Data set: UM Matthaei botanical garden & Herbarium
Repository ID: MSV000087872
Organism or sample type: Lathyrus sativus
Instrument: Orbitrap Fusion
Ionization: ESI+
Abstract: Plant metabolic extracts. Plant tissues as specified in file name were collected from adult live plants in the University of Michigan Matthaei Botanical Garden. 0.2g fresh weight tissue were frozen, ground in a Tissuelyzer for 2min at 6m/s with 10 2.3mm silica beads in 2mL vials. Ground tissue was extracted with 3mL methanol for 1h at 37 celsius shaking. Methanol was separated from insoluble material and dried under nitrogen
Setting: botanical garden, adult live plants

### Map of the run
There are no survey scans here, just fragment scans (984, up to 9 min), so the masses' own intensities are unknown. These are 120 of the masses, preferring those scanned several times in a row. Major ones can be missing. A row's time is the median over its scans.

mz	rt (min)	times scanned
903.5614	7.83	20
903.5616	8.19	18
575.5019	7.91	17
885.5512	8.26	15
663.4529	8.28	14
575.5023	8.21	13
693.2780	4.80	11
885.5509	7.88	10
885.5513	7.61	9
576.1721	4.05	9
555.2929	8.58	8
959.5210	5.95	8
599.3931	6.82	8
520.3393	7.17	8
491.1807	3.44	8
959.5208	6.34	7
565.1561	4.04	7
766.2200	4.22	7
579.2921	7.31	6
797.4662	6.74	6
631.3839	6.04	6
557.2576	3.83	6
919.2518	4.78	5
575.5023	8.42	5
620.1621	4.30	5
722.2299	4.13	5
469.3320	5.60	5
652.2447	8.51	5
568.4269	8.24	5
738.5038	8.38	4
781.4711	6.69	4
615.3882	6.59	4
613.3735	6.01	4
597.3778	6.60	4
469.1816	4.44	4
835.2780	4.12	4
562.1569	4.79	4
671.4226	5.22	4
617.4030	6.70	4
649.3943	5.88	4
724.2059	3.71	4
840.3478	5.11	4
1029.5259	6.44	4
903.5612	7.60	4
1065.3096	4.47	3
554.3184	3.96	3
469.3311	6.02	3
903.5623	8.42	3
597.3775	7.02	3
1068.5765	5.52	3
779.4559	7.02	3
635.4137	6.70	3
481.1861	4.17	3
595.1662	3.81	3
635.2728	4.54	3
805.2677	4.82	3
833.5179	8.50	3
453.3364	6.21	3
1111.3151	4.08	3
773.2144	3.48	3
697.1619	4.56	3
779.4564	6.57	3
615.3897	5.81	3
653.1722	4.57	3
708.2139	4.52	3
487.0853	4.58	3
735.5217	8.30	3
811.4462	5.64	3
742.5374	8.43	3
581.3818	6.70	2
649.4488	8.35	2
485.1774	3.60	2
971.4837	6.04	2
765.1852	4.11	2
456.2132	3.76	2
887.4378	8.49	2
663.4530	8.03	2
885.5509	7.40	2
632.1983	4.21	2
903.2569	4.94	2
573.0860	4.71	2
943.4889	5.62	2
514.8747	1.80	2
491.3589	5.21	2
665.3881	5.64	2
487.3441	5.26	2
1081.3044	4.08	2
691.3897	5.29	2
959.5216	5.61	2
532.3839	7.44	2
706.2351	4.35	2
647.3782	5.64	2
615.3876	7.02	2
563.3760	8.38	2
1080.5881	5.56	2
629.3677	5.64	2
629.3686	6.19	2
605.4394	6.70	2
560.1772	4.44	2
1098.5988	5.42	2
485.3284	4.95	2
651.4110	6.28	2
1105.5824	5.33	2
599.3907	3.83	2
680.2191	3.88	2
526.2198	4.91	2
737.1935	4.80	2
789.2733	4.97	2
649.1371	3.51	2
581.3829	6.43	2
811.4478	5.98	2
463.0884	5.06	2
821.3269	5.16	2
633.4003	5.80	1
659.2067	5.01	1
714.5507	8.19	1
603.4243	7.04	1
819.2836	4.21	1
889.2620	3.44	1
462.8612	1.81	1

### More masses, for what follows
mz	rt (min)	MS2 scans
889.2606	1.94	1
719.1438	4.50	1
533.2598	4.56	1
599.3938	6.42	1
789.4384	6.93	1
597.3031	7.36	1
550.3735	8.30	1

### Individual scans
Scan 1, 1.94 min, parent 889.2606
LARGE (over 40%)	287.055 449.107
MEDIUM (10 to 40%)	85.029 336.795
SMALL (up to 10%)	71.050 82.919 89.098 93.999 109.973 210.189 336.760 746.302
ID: Tentatively CC1OC(OCC2OC(Oc3c(-c4ccc(O)cc4)oc4cc(OC5OC(CO)C(O)C(O)C5O)cc(O)c4c3=O)C(OC3OCC(O)C(O)C3O)C(O)C2O)C(O)C(O)C1O or a related isomer (C38H48O24, [M+H]+). Class: Flavonoids.
Fragment ions:
- 71.050: C4H7O+
- 85.029: C4H5O2+
- 287.055: C15H11O6+
- 449.107: C21H21O11+

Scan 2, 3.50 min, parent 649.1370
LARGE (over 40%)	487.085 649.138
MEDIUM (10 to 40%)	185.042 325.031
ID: Tentatively q-Gal-glu, O=c1c(OC2OC(CO)C(O)C(O)C2O)c(-c2ccc(O)c(O)c2)oc2cc(OC3OC(CO)C(O)C(O)C3O)cc(O)c12 or a related isomer (C27H30O17, [M+Na]+).
Fragment ions:
- 185.042: C6H10NaO5+
- 325.031: C15H10NaO7+
- 487.085: C21H20NaO12+
- 649.138: C27H30NaO17+ precursor

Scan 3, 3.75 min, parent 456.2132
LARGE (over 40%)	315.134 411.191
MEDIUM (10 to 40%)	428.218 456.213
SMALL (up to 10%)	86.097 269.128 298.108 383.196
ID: Tentatively Renieramide, CC(C)CC1NC(=O)C(N)Cc2ccc(O)c(c2)Oc2ccc(cc2)CC(C(=O)O)NC1=O or a related isomer (C24H29N3O6, [M+H]+). Class: Carboxylic acids and derivatives.
Fragment ions:
- 86.097: C5H12N+
- 269.128: C16H17N2O2+
- 298.108: C17H16NO4+
- 315.134: C17H19N2O4+
- 383.196: C22H27N2O4+ loss of C2H3NO2
- 411.191: C23H27N2O5+ loss of CH3NO
- 428.218: C23H30N3O5+ loss of CO
- 456.213: C24H30N3O6+ precursor

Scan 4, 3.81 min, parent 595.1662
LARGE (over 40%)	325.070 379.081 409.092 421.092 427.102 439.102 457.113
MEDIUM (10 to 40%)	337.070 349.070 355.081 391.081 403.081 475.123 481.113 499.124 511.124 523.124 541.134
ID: [M+H]+ of Vicenin 2 (C27H30O15); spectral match. O=c1cc(-c2ccc(O)cc2)oc2c(C3OC(CO)C(O)C(O)C3O)c(O)c(C3OC(CO)C(O)C(O)C3O)c(O)c12. Belongs to Phenylpropanoids and polyketides / Flavonoids.
Fragment ions:
- 325.070: C18H13O6+
- 337.070: C19H13O6+
- 355.081: C19H15O7+
- 427.102: C22H19O9+
- 457.113: C23H21O10+
- 481.113: C25H21O10+
- 499.124: C25H23O11+
- 511.124: C26H23O11+
- 523.124: C27H23O11+
- 541.134: C27H25O12+ loss of 3 H2O

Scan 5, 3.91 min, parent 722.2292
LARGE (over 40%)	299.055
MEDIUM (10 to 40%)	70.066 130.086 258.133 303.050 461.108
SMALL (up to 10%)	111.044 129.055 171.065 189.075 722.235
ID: Tentatively CC1OC(OCC2OC(Oc3c(-c4ccccc4O)oc4c(CN5CCCC5C(=O)O)c(O)cc(O)c4c3=O)C(O)C(O)C2O)C(O)C(O)C1O or a related isomer (C33H39NO17, [M+H]+). Class: Flavonoids.
Fragment ions:
- 70.066: C4H8N+
- 111.044: C6H7O2+
- 129.055: C6H9O3+
- 130.086: C6H12NO2+
- 189.075: C8H13O5+
- 258.133: C12H20NO5+
- 299.055: C16H11O6+
- 303.050: C15H11O7+
- 461.108: C22H21O11+
- 722.235: C33H40NO17+ precursor

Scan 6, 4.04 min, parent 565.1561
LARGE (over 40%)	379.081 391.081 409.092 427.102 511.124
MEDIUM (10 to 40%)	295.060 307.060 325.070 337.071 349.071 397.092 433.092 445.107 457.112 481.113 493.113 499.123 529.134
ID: [M+H]+, C26H28O14, O=c1cc(-c2ccc(O)cc2)oc2c(C3OC(CO)C(O)C(O)C3O)c(O)c(C3OCC(O)C(O)C3O)c(O)c12, Isoschaftoside [level 2] The isomer Schaftoside (O=c1cc(-c2ccc(O)cc2)oc2c(C3OCC(O)C(O)C3O)c(O)c(C3OC(CO)C(O)C(O)C3O)c(O)c12) fits about as well. (Phenylpropanoids and polyketides > Flavonoids).
Fragment ions:
- 295.060: C17H11O5+
- 307.060: C18H11O5+
- 325.070: C18H13O6+
- 337.071: C19H13O6+
- 397.092: C21H17O8+
- 427.102: C22H19O9+
- 433.092: C24H17O8+
- 457.112: C23H21O10+
- 481.113: C25H21O10+
- 493.113: C26H21O10+
- 499.123: C25H23O11+
- 511.124: C26H23O11+ loss of 3 H2O
- 529.134: C26H25O12+ loss of 2 H2O

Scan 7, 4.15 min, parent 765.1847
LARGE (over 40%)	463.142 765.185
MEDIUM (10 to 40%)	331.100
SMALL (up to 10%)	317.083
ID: [M+Na]+ of C32H38O20: quercetin 3-(2G-xylosylrutinoside), CC1OC(OCC2OC(Oc3c(-c4ccc(O)c(O)c4)oc4cc(O)cc(O)c4c3=O)C(OC3OCC(O)C(O)C3O)C(O)C2O)C(O)C(O)C1O, or an isomer much like it. Class: Flavonoids.
Fragment ions:
- 317.083: C20H13O4+
- 331.100: C12H20NaO9+
- 765.185: C32H38NaO20+ precursor
Ranked candidates for C32H38O20 [M+Na]+:
- quercetin 3-(2G-xylosylrutinoside), CC1OC(OCC2OC(Oc3c(-c4ccc(O)c(O)c4)oc4cc(O)cc(O)c4c3=O)C(OC3OCC(O)C(O)C3O)C(O)C2O)C(O)C(O)C1O 0.08
- CC1OC(OCC2OC(Oc3c(-c4ccc(O)c(O)c4)oc4cc(O)cc(O)c4c3=O)C(OC3OCC(O)(CO)C3O)C(O)C2O)C(O)C(O)C1O 0.07
- Helicianeoide B, CC1OC(Oc2c(-c3ccc(O)c(O)c3)oc3cc(O)cc(O)c3c2=O)C(OC2OC(COC3OCC(O)C(O)C3O)C(O)C(O)C2O)C(O)C1O 0.04
- CC1OC(OCC2OC(Oc3c(-c4ccc(O)c(O)c4)oc4cc(O)cc(O)c4c3=O)C(O)C(OC3OCC(O)C(O)C3O)C2O)C(O)C(O)C1O 0.03
- something else 0.78

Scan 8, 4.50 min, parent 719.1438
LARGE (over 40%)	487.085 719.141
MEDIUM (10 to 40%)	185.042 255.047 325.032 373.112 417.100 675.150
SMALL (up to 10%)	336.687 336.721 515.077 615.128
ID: Tentatively CC1OC(Oc2cc(O)c3c(=O)c(OC4OC(COC(=O)CC(=O)O)C(O)C(O)C4O)c(-c4ccc(O)c(O)c4)oc3c2)C(O)C(O)C1O or a related isomer (C30H32O19, [M+Na]+). Class: Flavonoids.
Fragment ions:
- 185.042: C6H10NaO5+
- 255.047: C9H12NaO7+
- 325.032: C15H10NaO7+
- 487.085: C21H20NaO12+
- 719.141: C30H32NaO19+ precursor
Ranked candidates for C30H32O19 [M+Na]+:
- CC1OC(Oc2cc(O)c3c(=O)c(OC4OC(COC(=O)CC(=O)O)C(O)C(O)C4O)c(-c4ccc(O)c(O)c4)oc3c2)C(O)C(O)C1O 0.22
- CC1OC(OCC2OC(Oc3c(-c4ccc(O)c(O)c4)oc4cc(O)cc(O)c4c3=O)C(O)C(OC(=O)CC(=O)O)C2O)C(O)C(O)C1O 0.03
- something else 0.75

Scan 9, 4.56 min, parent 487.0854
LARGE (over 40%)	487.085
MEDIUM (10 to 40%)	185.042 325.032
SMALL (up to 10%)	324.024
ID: Tentatively Hyperoside, O=c1c(OC2OC(CO)C(O)C(O)C2O)c(-c2ccc(O)c(O)c2)oc2cc(O)cc(O)c12 or a related isomer (C21H20O12, [M+Na]+). Class: Flavonoids.
Fragment ions:
- 185.042: C6H10NaO5+
- 324.024: C15H9NaO7+•
- 325.032: C15H10NaO7+
- 487.085: C21H20NaO12+ precursor

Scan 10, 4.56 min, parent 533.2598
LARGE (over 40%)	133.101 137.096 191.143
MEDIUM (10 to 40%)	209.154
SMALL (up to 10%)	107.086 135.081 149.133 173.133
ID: Tentatively CC1=CC(=O)CC(C)(C)C1C=CC(C)OC1OC(CO)C(O)C(O)C1OC1OC(CO)C(O)C(O)C1O or a related isomer (C25H40O12, [M+H]+). Class: Fatty Acyls.
Fragment ions:
- 107.086: C8H11+
- 133.101: C10H13+
- 135.081: C9H11O+
- 137.096: C9H13O+
- 149.133: C11H17+
- 173.133: C13H17+
- 191.143: C13H19O+
- 209.154: C13H21O2+
Ranked candidates for C25H40O12 [M+H]+:
- CC1=CC(=O)CC(C)(C)C1C=CC(C)OC1OC(CO)C(O)C(O)C1OC1OC(CO)C(O)C(O)C1O 0.12
- CC1=CC(=O)CC(C)(C)C1C=CC(C)OC1OC(COC2OC(CO)C(O)C(O)C2O)C(O)C(O)C1O 0.11
- something else 0.77

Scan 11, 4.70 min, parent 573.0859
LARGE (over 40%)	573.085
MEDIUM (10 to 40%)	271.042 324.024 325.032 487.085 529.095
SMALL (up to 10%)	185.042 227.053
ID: Formula C24H22O15, ion [M+Na]+. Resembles Quercetin 3-O-malonylglucoside (O=C(O)CC(=O)OCC1OC(Oc2c(-c3ccc(O)c(O)c3)oc3cc(O)cc(O)c3c2=O)C(O)C(O)C1O) but not peak for peak; possibly an isomer. (Flavonoids).
Fragment ions:
- 185.042: C6H10NaO5+
- 227.053: C8H12NaO6+
- 271.042: C9H12NaO8+
- 324.024: C15H9NaO7+•
- 325.032: C15H10NaO7+
- 487.085: C21H20NaO12+ loss of C3H2O3
- 529.095: C23H22NaO13+ loss of CO2
- 573.085: C24H22NaO15+ precursor

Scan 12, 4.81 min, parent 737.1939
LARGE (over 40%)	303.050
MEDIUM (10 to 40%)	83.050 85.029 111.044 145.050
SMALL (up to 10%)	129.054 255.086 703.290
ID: Tentatively CC(=O)OC1C(C)OC(OCC2OC(Oc3c(-c4ccc(O)c(O)c4)oc4cc(O)cc(O)c4c3=O)C(O)C(O)C2O)C(OC(C)=O)C1OC(C)=O or a related isomer (C33H36O19, [M+H]+).
Fragment ions:
- 83.050: C5H7O+
- 85.029: C4H5O2+
- 111.044: C6H7O2+
- 129.054: C6H9O3+
- 145.050: C6H9O4+
- 255.086: C12H15O6+
- 303.050: C15H11O7+

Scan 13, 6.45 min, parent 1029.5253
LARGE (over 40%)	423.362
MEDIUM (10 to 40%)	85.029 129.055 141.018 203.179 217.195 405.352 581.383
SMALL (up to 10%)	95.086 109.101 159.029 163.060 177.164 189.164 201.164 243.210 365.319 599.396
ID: [M+H]+ of C51H80O21; probably Pisumsaponin I, CC1OC(OC2C(OC3C(OC4CCC5(C)C(CCC6(C)C5CC=C5C7CC(C)(C)CC(OC(=O)CC(=O)O)C7(C)CCC56C)C4(C)CO)OC(C(=O)O)C(O)C3O)OC(CO)C(O)C2O)C(O)C(O)C1O or a near isomer. Class: Prenol lipids.
Fragment ions:
- 85.029: C4H5O2+
- 95.086: C7H11+
- 109.101: C8H13+
- 129.055: C6H9O3+
- 141.018: C6H5O4+
- 159.029: C6H7O5+
- 163.060: C6H11O5+
- 177.164: C13H21+
- 189.164: C14H21+
- 201.164: C15H21+
- 203.179: C15H23+
- 217.195: C16H25+
- 243.210: C18H27+
- 365.319: C27H41+
- 405.352: C30H45+
- 423.362: C30H47O+
- 581.383: C36H53O6+
- 599.396: C36H55O7+
Ranked candidates for C51H80O21 [M+H]+:
- Pisumsaponin I, CC1OC(OC2C(OC3C(OC4CCC5(C)C(CCC6(C)C5CC=C5C7CC(C)(C)CC(OC(=O)CC(=O)O)C7(C)CCC56C)C4(C)CO)OC(C(=O)O)C(O)C3O)OC(CO)C(O)C2O)C(O)C(O)C1O 0.08
- 3-(4'O-Malonyl)Rha(1-2)Gal(1-2)GluA-Soyasaponenol B( NMR), CC1OC(OC2C(OC3C(OC4CCC5(C)C(CCC6(C)C5CC=C5C7CC(C)(C)CC(O)C7(C)CCC56C)C4(C)CO)OC(C(=O)O)C(O)C3O)OC(CO)C(O)C2O)C(O)C(O)C1OC(=O)CC(=O)O 0.06
- something else 0.86

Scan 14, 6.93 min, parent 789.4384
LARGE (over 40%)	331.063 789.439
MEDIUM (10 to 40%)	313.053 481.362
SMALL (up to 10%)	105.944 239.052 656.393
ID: [M+Na]+ of C41H66O13; probably Soyasaponin IV, CC1(C)CC(O)C2(C)CCC3(C)C(=CCC4C5(C)CCC(OC6OC(C(=O)O)C(O)C(O)C6OC6OCC(O)C(O)C6O)C(C)(CO)C5CCC43C)C2C1 or a near isomer.
Fragment ions:
- 239.052: C9H12NaO6+
- 313.053: C11H14NaO9+
- 789.439: C41H66NaO13+ precursor
Ranked candidates for C41H66O13 [M+Na]+:
- Soyasaponin IV, CC1(C)CC(O)C2(C)CCC3(C)C(=CCC4C5(C)CCC(OC6OC(C(=O)O)C(O)C(O)C6OC6OCC(O)C(O)C6O)C(C)(CO)C5CCC43C)C2C1 0.23
- something else 0.77

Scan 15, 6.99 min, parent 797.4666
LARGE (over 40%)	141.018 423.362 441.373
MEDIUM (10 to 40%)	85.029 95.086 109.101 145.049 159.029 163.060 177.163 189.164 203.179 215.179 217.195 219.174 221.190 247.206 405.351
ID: Tentatively Soyasaponin III, CC1(C)CC(O)C2(C)CCC3(C)C(=CCC4C5(C)CCC(OC6OC(C(=O)O)C(O)C(O)C6OC6OC(CO)C(O)C(O)C6O)C(C)(CO)C5CCC43C)C2C1 or a related isomer (C42H68O14, [M+H]+). Class: Prenol lipids.
Fragment ions:
- 85.029: C4H5O2+
- 95.086: C7H11+
- 109.101: C8H13+
- 141.018: C6H5O4+
- 145.049: C6H9O4+
- 159.029: C6H7O5+
- 163.060: C6H11O5+
- 177.163: C13H21+
- 189.164: C14H21+
- 203.179: C15H23+
- 217.195: C16H25+
- 219.174: C15H23O+
- 221.190: C15H25O+
- 247.206: C17H27O+
- 405.351: C30H45+
- 423.362: C30H47O+
- 441.373: C30H49O2+

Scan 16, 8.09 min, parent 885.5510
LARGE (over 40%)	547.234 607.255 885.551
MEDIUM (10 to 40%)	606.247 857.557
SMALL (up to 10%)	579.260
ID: Tentatively Pheophytin-b, C=Cc1c(C)c2cc3nc(c4c5[nH]c(cc6nc(cc1[nH]2)C(C=O)=C6CC)c(C)c5C(=O)C4C(=O)OC)C(CCC(=O)OCC=C(C)CCCC(C)CCCC(C)CCCC(C)C)C3C or a related isomer (C55H72N4O6, [M+H]+). Class: Tetrapyrroles and derivatives.
Fragment ions:
- 547.234: C33H31N4O4+
- 579.260: C34H35N4O5+
- 606.247: C35H34N4O6+•
- 607.255: C35H35N4O6+
- 857.557: C54H73N4O5+ loss of CO
- 885.551: C55H73N4O6+ precursor

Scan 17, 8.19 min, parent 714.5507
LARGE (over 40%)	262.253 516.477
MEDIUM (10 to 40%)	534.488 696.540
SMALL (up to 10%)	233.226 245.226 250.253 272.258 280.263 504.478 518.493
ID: Tentatively the lipid HexCer 34:2;O3 (C40H75NO9, [M+H]+).
Fragment ions:
- 233.226: C17H29+
- 245.226: C18H29+
- 250.253: C17H32N+
- 262.253: C18H32N+
- 272.258: C16H34NO2+
- 280.263: C18H34NO+
- 504.478: C33H62NO2+
- 516.477: C34H62NO2+
- 518.493: C34H64NO2+
- 534.488: C34H64NO3+
- 696.540: C40H74NO8+ loss of H2O

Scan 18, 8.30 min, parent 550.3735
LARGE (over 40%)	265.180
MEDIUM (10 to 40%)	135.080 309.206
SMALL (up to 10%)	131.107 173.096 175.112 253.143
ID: Tentatively CCCCOCCOCC(O)COc1ccc(C(C)(C)c2ccc(OCC(O)COCCCC)cc2)cc1 (C31H48O7, [M+NH4]+). Class: Benzene and substituted derivatives.
Fragment ions:
- 131.107: C7H15O2+
- 135.080: C9H11O+
- 173.096: C12H13O+
- 175.112: C12H15O+
- 253.143: C14H21O4+
- 265.180: C16H25O3+
- 309.206: C18H29O4+
Ranked candidates for C31H48O7 [M+NH4]+:
- CCCCOCCOCC(O)COc1ccc(C(C)(C)c2ccc(OCC(O)COCCCC)cc2)cc1 0.65
- CC(C)COCCOCC(O)COc1ccc(C(C)(C)c2ccc(OCC(O)COCC(C)C)cc2)cc1 (in silico) 0.03
- something else 0.32

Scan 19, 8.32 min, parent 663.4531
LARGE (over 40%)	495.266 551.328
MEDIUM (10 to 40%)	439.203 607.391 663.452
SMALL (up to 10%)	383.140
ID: Tris(2,4-di-tert-butylphenyl)phosphate, C42H63O4P, [M+H]+, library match (level 2). SMILES CC(C)(C)c1ccc(OP(=O)(Oc2ccc(C(C)(C)C)cc2C(C)(C)C)Oc2ccc(C(C)(C)C)cc2C(C)(C)C)c(C(C)(C)C)c1.
Fragment ions:
- 383.140: C22H24O4P+
- 439.203: C26H32O4P+
- 495.266: C30H40O4P+
- 551.328: C34H48O4P+
- 607.391: C38H56O4P+ loss of C4H8
- 663.452: C42H64O4P+ precursor

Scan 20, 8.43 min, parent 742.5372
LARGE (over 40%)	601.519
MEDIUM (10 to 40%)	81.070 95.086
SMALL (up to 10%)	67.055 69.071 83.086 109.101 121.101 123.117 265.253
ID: Level 3: PE 36:3 | C41H76NO8P | [M+H]+. Only the total of carbons and double bonds is known.
Fragment ions:
- 67.055: C5H7+
- 69.071: C5H9+
- 81.070: C6H9+
- 83.086: C6H11+
- 95.086: C7H11+
- 109.101: C8H13+
- 121.101: C9H13+
- 123.117: C9H15+
- 265.253: C18H33O+
- 601.519: C39H69O4+

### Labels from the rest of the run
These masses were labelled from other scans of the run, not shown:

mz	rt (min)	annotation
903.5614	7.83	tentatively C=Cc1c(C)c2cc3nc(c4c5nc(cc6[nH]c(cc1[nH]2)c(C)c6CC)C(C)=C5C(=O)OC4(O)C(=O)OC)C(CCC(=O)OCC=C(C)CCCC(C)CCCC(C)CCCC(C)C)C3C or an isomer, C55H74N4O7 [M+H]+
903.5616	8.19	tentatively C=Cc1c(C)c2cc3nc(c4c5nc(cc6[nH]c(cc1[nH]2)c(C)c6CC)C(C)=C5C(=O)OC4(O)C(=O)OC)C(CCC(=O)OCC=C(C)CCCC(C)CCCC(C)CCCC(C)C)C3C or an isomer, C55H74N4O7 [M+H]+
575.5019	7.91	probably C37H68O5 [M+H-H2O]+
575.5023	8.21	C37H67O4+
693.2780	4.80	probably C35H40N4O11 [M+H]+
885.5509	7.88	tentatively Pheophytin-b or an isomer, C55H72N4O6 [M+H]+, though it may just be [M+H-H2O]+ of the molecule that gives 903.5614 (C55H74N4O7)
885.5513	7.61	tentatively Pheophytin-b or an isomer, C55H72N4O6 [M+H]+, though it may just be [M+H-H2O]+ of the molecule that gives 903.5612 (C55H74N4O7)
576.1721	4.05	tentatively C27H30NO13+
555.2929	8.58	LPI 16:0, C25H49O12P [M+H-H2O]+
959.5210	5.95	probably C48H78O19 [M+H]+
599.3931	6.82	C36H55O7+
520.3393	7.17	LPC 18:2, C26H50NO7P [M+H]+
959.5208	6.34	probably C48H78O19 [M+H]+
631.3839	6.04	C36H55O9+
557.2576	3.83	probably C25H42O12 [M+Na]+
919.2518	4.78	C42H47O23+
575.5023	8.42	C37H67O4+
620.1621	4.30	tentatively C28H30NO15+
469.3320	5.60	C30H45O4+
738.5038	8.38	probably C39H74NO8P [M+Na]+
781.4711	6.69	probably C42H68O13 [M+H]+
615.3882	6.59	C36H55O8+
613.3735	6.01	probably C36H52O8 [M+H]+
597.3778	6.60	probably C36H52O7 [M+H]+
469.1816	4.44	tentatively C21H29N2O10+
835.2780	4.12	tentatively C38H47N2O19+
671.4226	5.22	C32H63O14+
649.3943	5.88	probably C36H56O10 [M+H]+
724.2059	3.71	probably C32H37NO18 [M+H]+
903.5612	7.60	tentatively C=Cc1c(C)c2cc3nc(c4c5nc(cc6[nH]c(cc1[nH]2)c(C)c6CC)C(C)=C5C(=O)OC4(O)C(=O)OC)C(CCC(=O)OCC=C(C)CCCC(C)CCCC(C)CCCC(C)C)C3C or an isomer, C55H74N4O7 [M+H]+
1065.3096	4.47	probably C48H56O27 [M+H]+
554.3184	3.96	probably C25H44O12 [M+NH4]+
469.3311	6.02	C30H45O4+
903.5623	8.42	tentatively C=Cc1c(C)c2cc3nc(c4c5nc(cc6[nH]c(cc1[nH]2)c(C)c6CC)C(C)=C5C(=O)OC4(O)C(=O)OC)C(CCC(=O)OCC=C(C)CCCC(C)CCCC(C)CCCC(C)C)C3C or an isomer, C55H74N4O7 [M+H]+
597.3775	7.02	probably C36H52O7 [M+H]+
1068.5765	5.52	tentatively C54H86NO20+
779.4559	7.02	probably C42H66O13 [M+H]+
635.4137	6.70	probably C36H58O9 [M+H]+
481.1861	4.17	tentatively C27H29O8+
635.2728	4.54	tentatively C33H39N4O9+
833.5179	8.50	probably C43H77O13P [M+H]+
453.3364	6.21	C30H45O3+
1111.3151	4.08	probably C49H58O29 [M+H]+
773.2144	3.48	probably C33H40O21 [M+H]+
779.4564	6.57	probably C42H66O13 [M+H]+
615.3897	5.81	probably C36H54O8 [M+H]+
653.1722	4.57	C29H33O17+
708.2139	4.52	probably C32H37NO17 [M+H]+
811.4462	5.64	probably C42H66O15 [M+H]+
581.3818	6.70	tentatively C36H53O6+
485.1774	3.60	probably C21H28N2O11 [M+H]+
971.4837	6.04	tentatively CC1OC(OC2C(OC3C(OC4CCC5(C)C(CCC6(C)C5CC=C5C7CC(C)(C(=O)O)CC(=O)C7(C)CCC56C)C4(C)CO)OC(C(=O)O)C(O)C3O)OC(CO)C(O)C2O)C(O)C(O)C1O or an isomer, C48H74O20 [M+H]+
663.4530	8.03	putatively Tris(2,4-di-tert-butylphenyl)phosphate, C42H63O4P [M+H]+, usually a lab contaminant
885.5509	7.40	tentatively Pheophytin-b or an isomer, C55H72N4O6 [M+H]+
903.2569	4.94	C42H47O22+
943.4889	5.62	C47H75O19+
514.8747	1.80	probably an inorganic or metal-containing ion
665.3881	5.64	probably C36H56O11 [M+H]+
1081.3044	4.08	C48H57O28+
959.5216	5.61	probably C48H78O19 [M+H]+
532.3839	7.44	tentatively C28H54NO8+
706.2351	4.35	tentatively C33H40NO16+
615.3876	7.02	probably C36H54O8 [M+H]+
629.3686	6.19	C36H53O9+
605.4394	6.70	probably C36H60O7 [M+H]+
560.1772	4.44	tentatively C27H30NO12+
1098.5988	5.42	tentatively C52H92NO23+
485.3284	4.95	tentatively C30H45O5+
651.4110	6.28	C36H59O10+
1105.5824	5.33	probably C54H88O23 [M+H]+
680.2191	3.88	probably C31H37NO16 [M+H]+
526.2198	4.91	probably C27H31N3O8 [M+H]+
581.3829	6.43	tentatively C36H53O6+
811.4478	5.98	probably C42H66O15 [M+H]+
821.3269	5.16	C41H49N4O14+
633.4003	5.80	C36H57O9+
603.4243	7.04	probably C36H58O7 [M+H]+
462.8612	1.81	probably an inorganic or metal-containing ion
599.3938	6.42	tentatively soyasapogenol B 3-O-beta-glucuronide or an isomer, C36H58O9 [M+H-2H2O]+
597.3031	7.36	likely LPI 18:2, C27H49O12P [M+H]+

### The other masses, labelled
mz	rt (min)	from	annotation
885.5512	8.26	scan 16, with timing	tentatively Pheophytin-b or an isomer, C55H72N4O6 [M+H]+, though it may just be [M+H-H2O]+ of the molecule that gives 903.5616 (C55H74N4O7)
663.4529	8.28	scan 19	putatively Tris(2,4-di-tert-butylphenyl)phosphate, C42H63O4P [M+H]+, usually a lab contaminant
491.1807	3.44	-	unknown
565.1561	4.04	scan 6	putatively Isoschaftoside or an isomer, C26H28O14 [M+H]+
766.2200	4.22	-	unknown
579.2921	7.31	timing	probably [M+H-H2O]+ of the molecule that gives 597.3031 (likely LPI 18:2)
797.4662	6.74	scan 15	tentatively Soyasaponin III or an isomer, C42H68O14 [M+H]+
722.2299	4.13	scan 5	tentatively CC1OC(OCC2OC(Oc3c(-c4ccccc4O)oc4c(CN5CCCC5C(=O)O)c(O)cc(O)c4c3=O)C(O)C(O)C2O)C(O)C(O)C1O or an isomer, C33H39NO17 [M+H]+
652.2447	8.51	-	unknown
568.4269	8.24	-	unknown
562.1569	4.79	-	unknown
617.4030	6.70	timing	probably [M+H-H2O]+ of the molecule that gives 635.4137 (C36H58O9)
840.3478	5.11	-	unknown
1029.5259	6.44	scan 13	likely Pisumsaponin I or an isomer, C51H80O21 [M+H]+
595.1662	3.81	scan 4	putatively Vicenin 2, C27H30O15 [M+H]+
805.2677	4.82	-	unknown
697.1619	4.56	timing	probably [M+H]+ of the molecule that gives 719.1438 (C30H32O19)
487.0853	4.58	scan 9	tentatively Hyperoside or an isomer, C21H20O12 [M+Na]+
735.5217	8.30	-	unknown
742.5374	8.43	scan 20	PE 36:3, C41H76NO8P [M+H]+
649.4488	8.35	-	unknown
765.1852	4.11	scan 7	quercetin 3-(2G-xylosylrutinoside) or an isomer, C32H38O20 [M+Na]+
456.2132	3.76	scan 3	tentatively Renieramide or an isomer, C24H29N3O6 [M+H]+
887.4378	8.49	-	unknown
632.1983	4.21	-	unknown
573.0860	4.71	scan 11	tentatively Quercetin 3-O-malonylglucoside or an isomer, C24H22O15 [M+Na]+
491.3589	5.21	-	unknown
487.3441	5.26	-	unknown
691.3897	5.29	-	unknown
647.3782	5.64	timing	probably [M+H-H2O]+ of the molecule that gives 665.3881 (C36H56O11)
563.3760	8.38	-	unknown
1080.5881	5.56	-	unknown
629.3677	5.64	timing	probably [M+H-2H2O]+ of the molecule that gives 665.3881 (C36H56O11)
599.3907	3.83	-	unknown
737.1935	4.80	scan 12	tentatively CC(=O)OC1C(C)OC(OCC2OC(Oc3c(-c4ccc(O)c(O)c4)oc4cc(O)cc(O)c4c3=O)C(O)C(O)C2O)C(OC(C)=O)C1OC(C)=O or an isomer, C33H36O19 [M+H]+
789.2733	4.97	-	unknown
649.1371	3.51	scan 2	tentatively q-Gal-glu or an isomer, C27H30O17 [M+Na]+
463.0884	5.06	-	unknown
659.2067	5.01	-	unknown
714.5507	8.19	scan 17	tentatively HexCer 34:2;O3, C40H75NO9 [M+H]+
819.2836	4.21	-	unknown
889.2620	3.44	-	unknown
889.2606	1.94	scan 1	tentatively CC1OC(OCC2OC(Oc3c(-c4ccc(O)cc4)oc4cc(OC5OC(CO)C(O)C(O)C5O)cc(O)c4c3=O)C(OC3OCC(O)C(O)C3O)C(O)C2O)C(O)C(O)C1O or an isomer, C38H48O24 [M+H]+
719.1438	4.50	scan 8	tentatively CC1OC(Oc2cc(O)c3c(=O)c(OC4OC(COC(=O)CC(=O)O)C(O)C(O)C4O)c(-c4ccc(O)c(O)c4)oc3c2)C(O)C(O)C1O or an isomer, C30H32O19 [M+Na]+
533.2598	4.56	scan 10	tentatively CC1=CC(=O)CC(C)(C)C1C=CC(C)OC1OC(CO)C(O)C(O)C1OC1OC(CO)C(O)C(O)C1O or an isomer, C25H40O12 [M+H]+
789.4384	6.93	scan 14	likely Soyasaponin IV or an isomer, C41H66O13 [M+Na]+
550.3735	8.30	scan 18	tentatively CCCCOCCOCC(O)COc1ccc(C(C)(C)c2ccc(OCC(O)COCCCC)cc2)cc1, C31H48O7 [M+NH4]+, usually a lab contaminant

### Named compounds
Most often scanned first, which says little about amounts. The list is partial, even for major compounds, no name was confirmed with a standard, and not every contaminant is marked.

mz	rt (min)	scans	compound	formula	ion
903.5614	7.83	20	tentatively C=Cc1c(C)c2cc3nc(c4c5nc(cc6[nH]c(cc1[nH]2)c(C)c6CC)C(C)=C5C(=O)OC4(O)C(=O)OC)C(CCC(=O)OCC=C(C)CCCC(C)CCCC(C)CCCC(C)C)C3C or an isomer	C55H74N4O7	[M+H]+
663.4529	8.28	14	putatively Tris(2,4-di-tert-butylphenyl)phosphate, usually a lab contaminant	C42H63O4P	[M+H]+
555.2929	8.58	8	LPI 16:0	C25H49O12P	[M+H-H2O]+
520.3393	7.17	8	LPC 18:2	C26H50NO7P	[M+H]+
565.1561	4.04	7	putatively Isoschaftoside or an isomer	C26H28O14	[M+H]+
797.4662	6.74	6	tentatively Soyasaponin III or an isomer	C42H68O14	[M+H]+
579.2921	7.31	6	likely LPI 18:2	C27H49O12P	probably [M+H-H2O]+
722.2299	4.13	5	tentatively CC1OC(OCC2OC(Oc3c(-c4ccccc4O)oc4c(CN5CCCC5C(=O)O)c(O)cc(O)c4c3=O)C(O)C(O)C2O)C(O)C(O)C1O or an isomer	C33H39NO17	[M+H]+
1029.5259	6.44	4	likely Pisumsaponin I or an isomer	C51H80O21	[M+H]+
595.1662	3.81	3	putatively Vicenin 2	C27H30O15	[M+H]+
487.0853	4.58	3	tentatively Hyperoside or an isomer	C21H20O12	[M+Na]+
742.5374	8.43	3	PE 36:3	C41H76NO8P	[M+H]+
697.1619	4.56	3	tentatively CC1OC(Oc2cc(O)c3c(=O)c(OC4OC(COC(=O)CC(=O)O)C(O)C(O)C4O)c(-c4ccc(O)c(O)c4)oc3c2)C(O)C(O)C1O or an isomer	C30H32O19	probably [M+H]+
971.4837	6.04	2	tentatively CC1OC(OC2C(OC3C(OC4CCC5(C)C(CCC6(C)C5CC=C5C7CC(C)(C(=O)O)CC(=O)C7(C)CCC56C)C4(C)CO)OC(C(=O)O)C(O)C3O)OC(CO)C(O)C2O)C(O)C(O)C1O or an isomer	C48H74O20	[M+H]+
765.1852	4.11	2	quercetin 3-(2G-xylosylrutinoside) or an isomer	C32H38O20	[M+Na]+
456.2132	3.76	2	tentatively Renieramide or an isomer	C24H29N3O6	[M+H]+
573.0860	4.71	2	tentatively Quercetin 3-O-malonylglucoside or an isomer	C24H22O15	[M+Na]+
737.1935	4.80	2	tentatively CC(=O)OC1C(C)OC(OCC2OC(Oc3c(-c4ccc(O)c(O)c4)oc4cc(O)cc(O)c4c3=O)C(O)C(O)C2O)C(OC(C)=O)C1OC(C)=O or an isomer	C33H36O19	[M+H]+
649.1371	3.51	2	tentatively q-Gal-glu or an isomer	C27H30O17	[M+Na]+
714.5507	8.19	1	tentatively HexCer 34:2;O3	C40H75NO9	[M+H]+
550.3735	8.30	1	tentatively CCCCOCCOCC(O)COc1ccc(C(C)(C)c2ccc(OCC(O)COCCCC)cc2)cc1, usually a lab contaminant	C31H48O7	[M+NH4]+
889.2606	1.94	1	tentatively CC1OC(OCC2OC(Oc3c(-c4ccc(O)cc4)oc4cc(OC5OC(CO)C(O)C(O)C5O)cc(O)c4c3=O)C(OC3OCC(O)C(O)C3O)C(O)C2O)C(O)C(O)C1O or an isomer	C38H48O24	[M+H]+
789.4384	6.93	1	likely Soyasaponin IV or an isomer	C41H66O13	[M+Na]+
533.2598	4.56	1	tentatively CC1=CC(=O)CC(C)(C)C1C=CC(C)OC1OC(CO)C(O)C(O)C1OC1OC(CO)C(O)C(O)C1O or an isomer	C25H40O12	[M+H]+
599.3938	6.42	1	tentatively soyasapogenol B 3-O-beta-glucuronide or an isomer	C36H58O9	[M+H-2H2O]+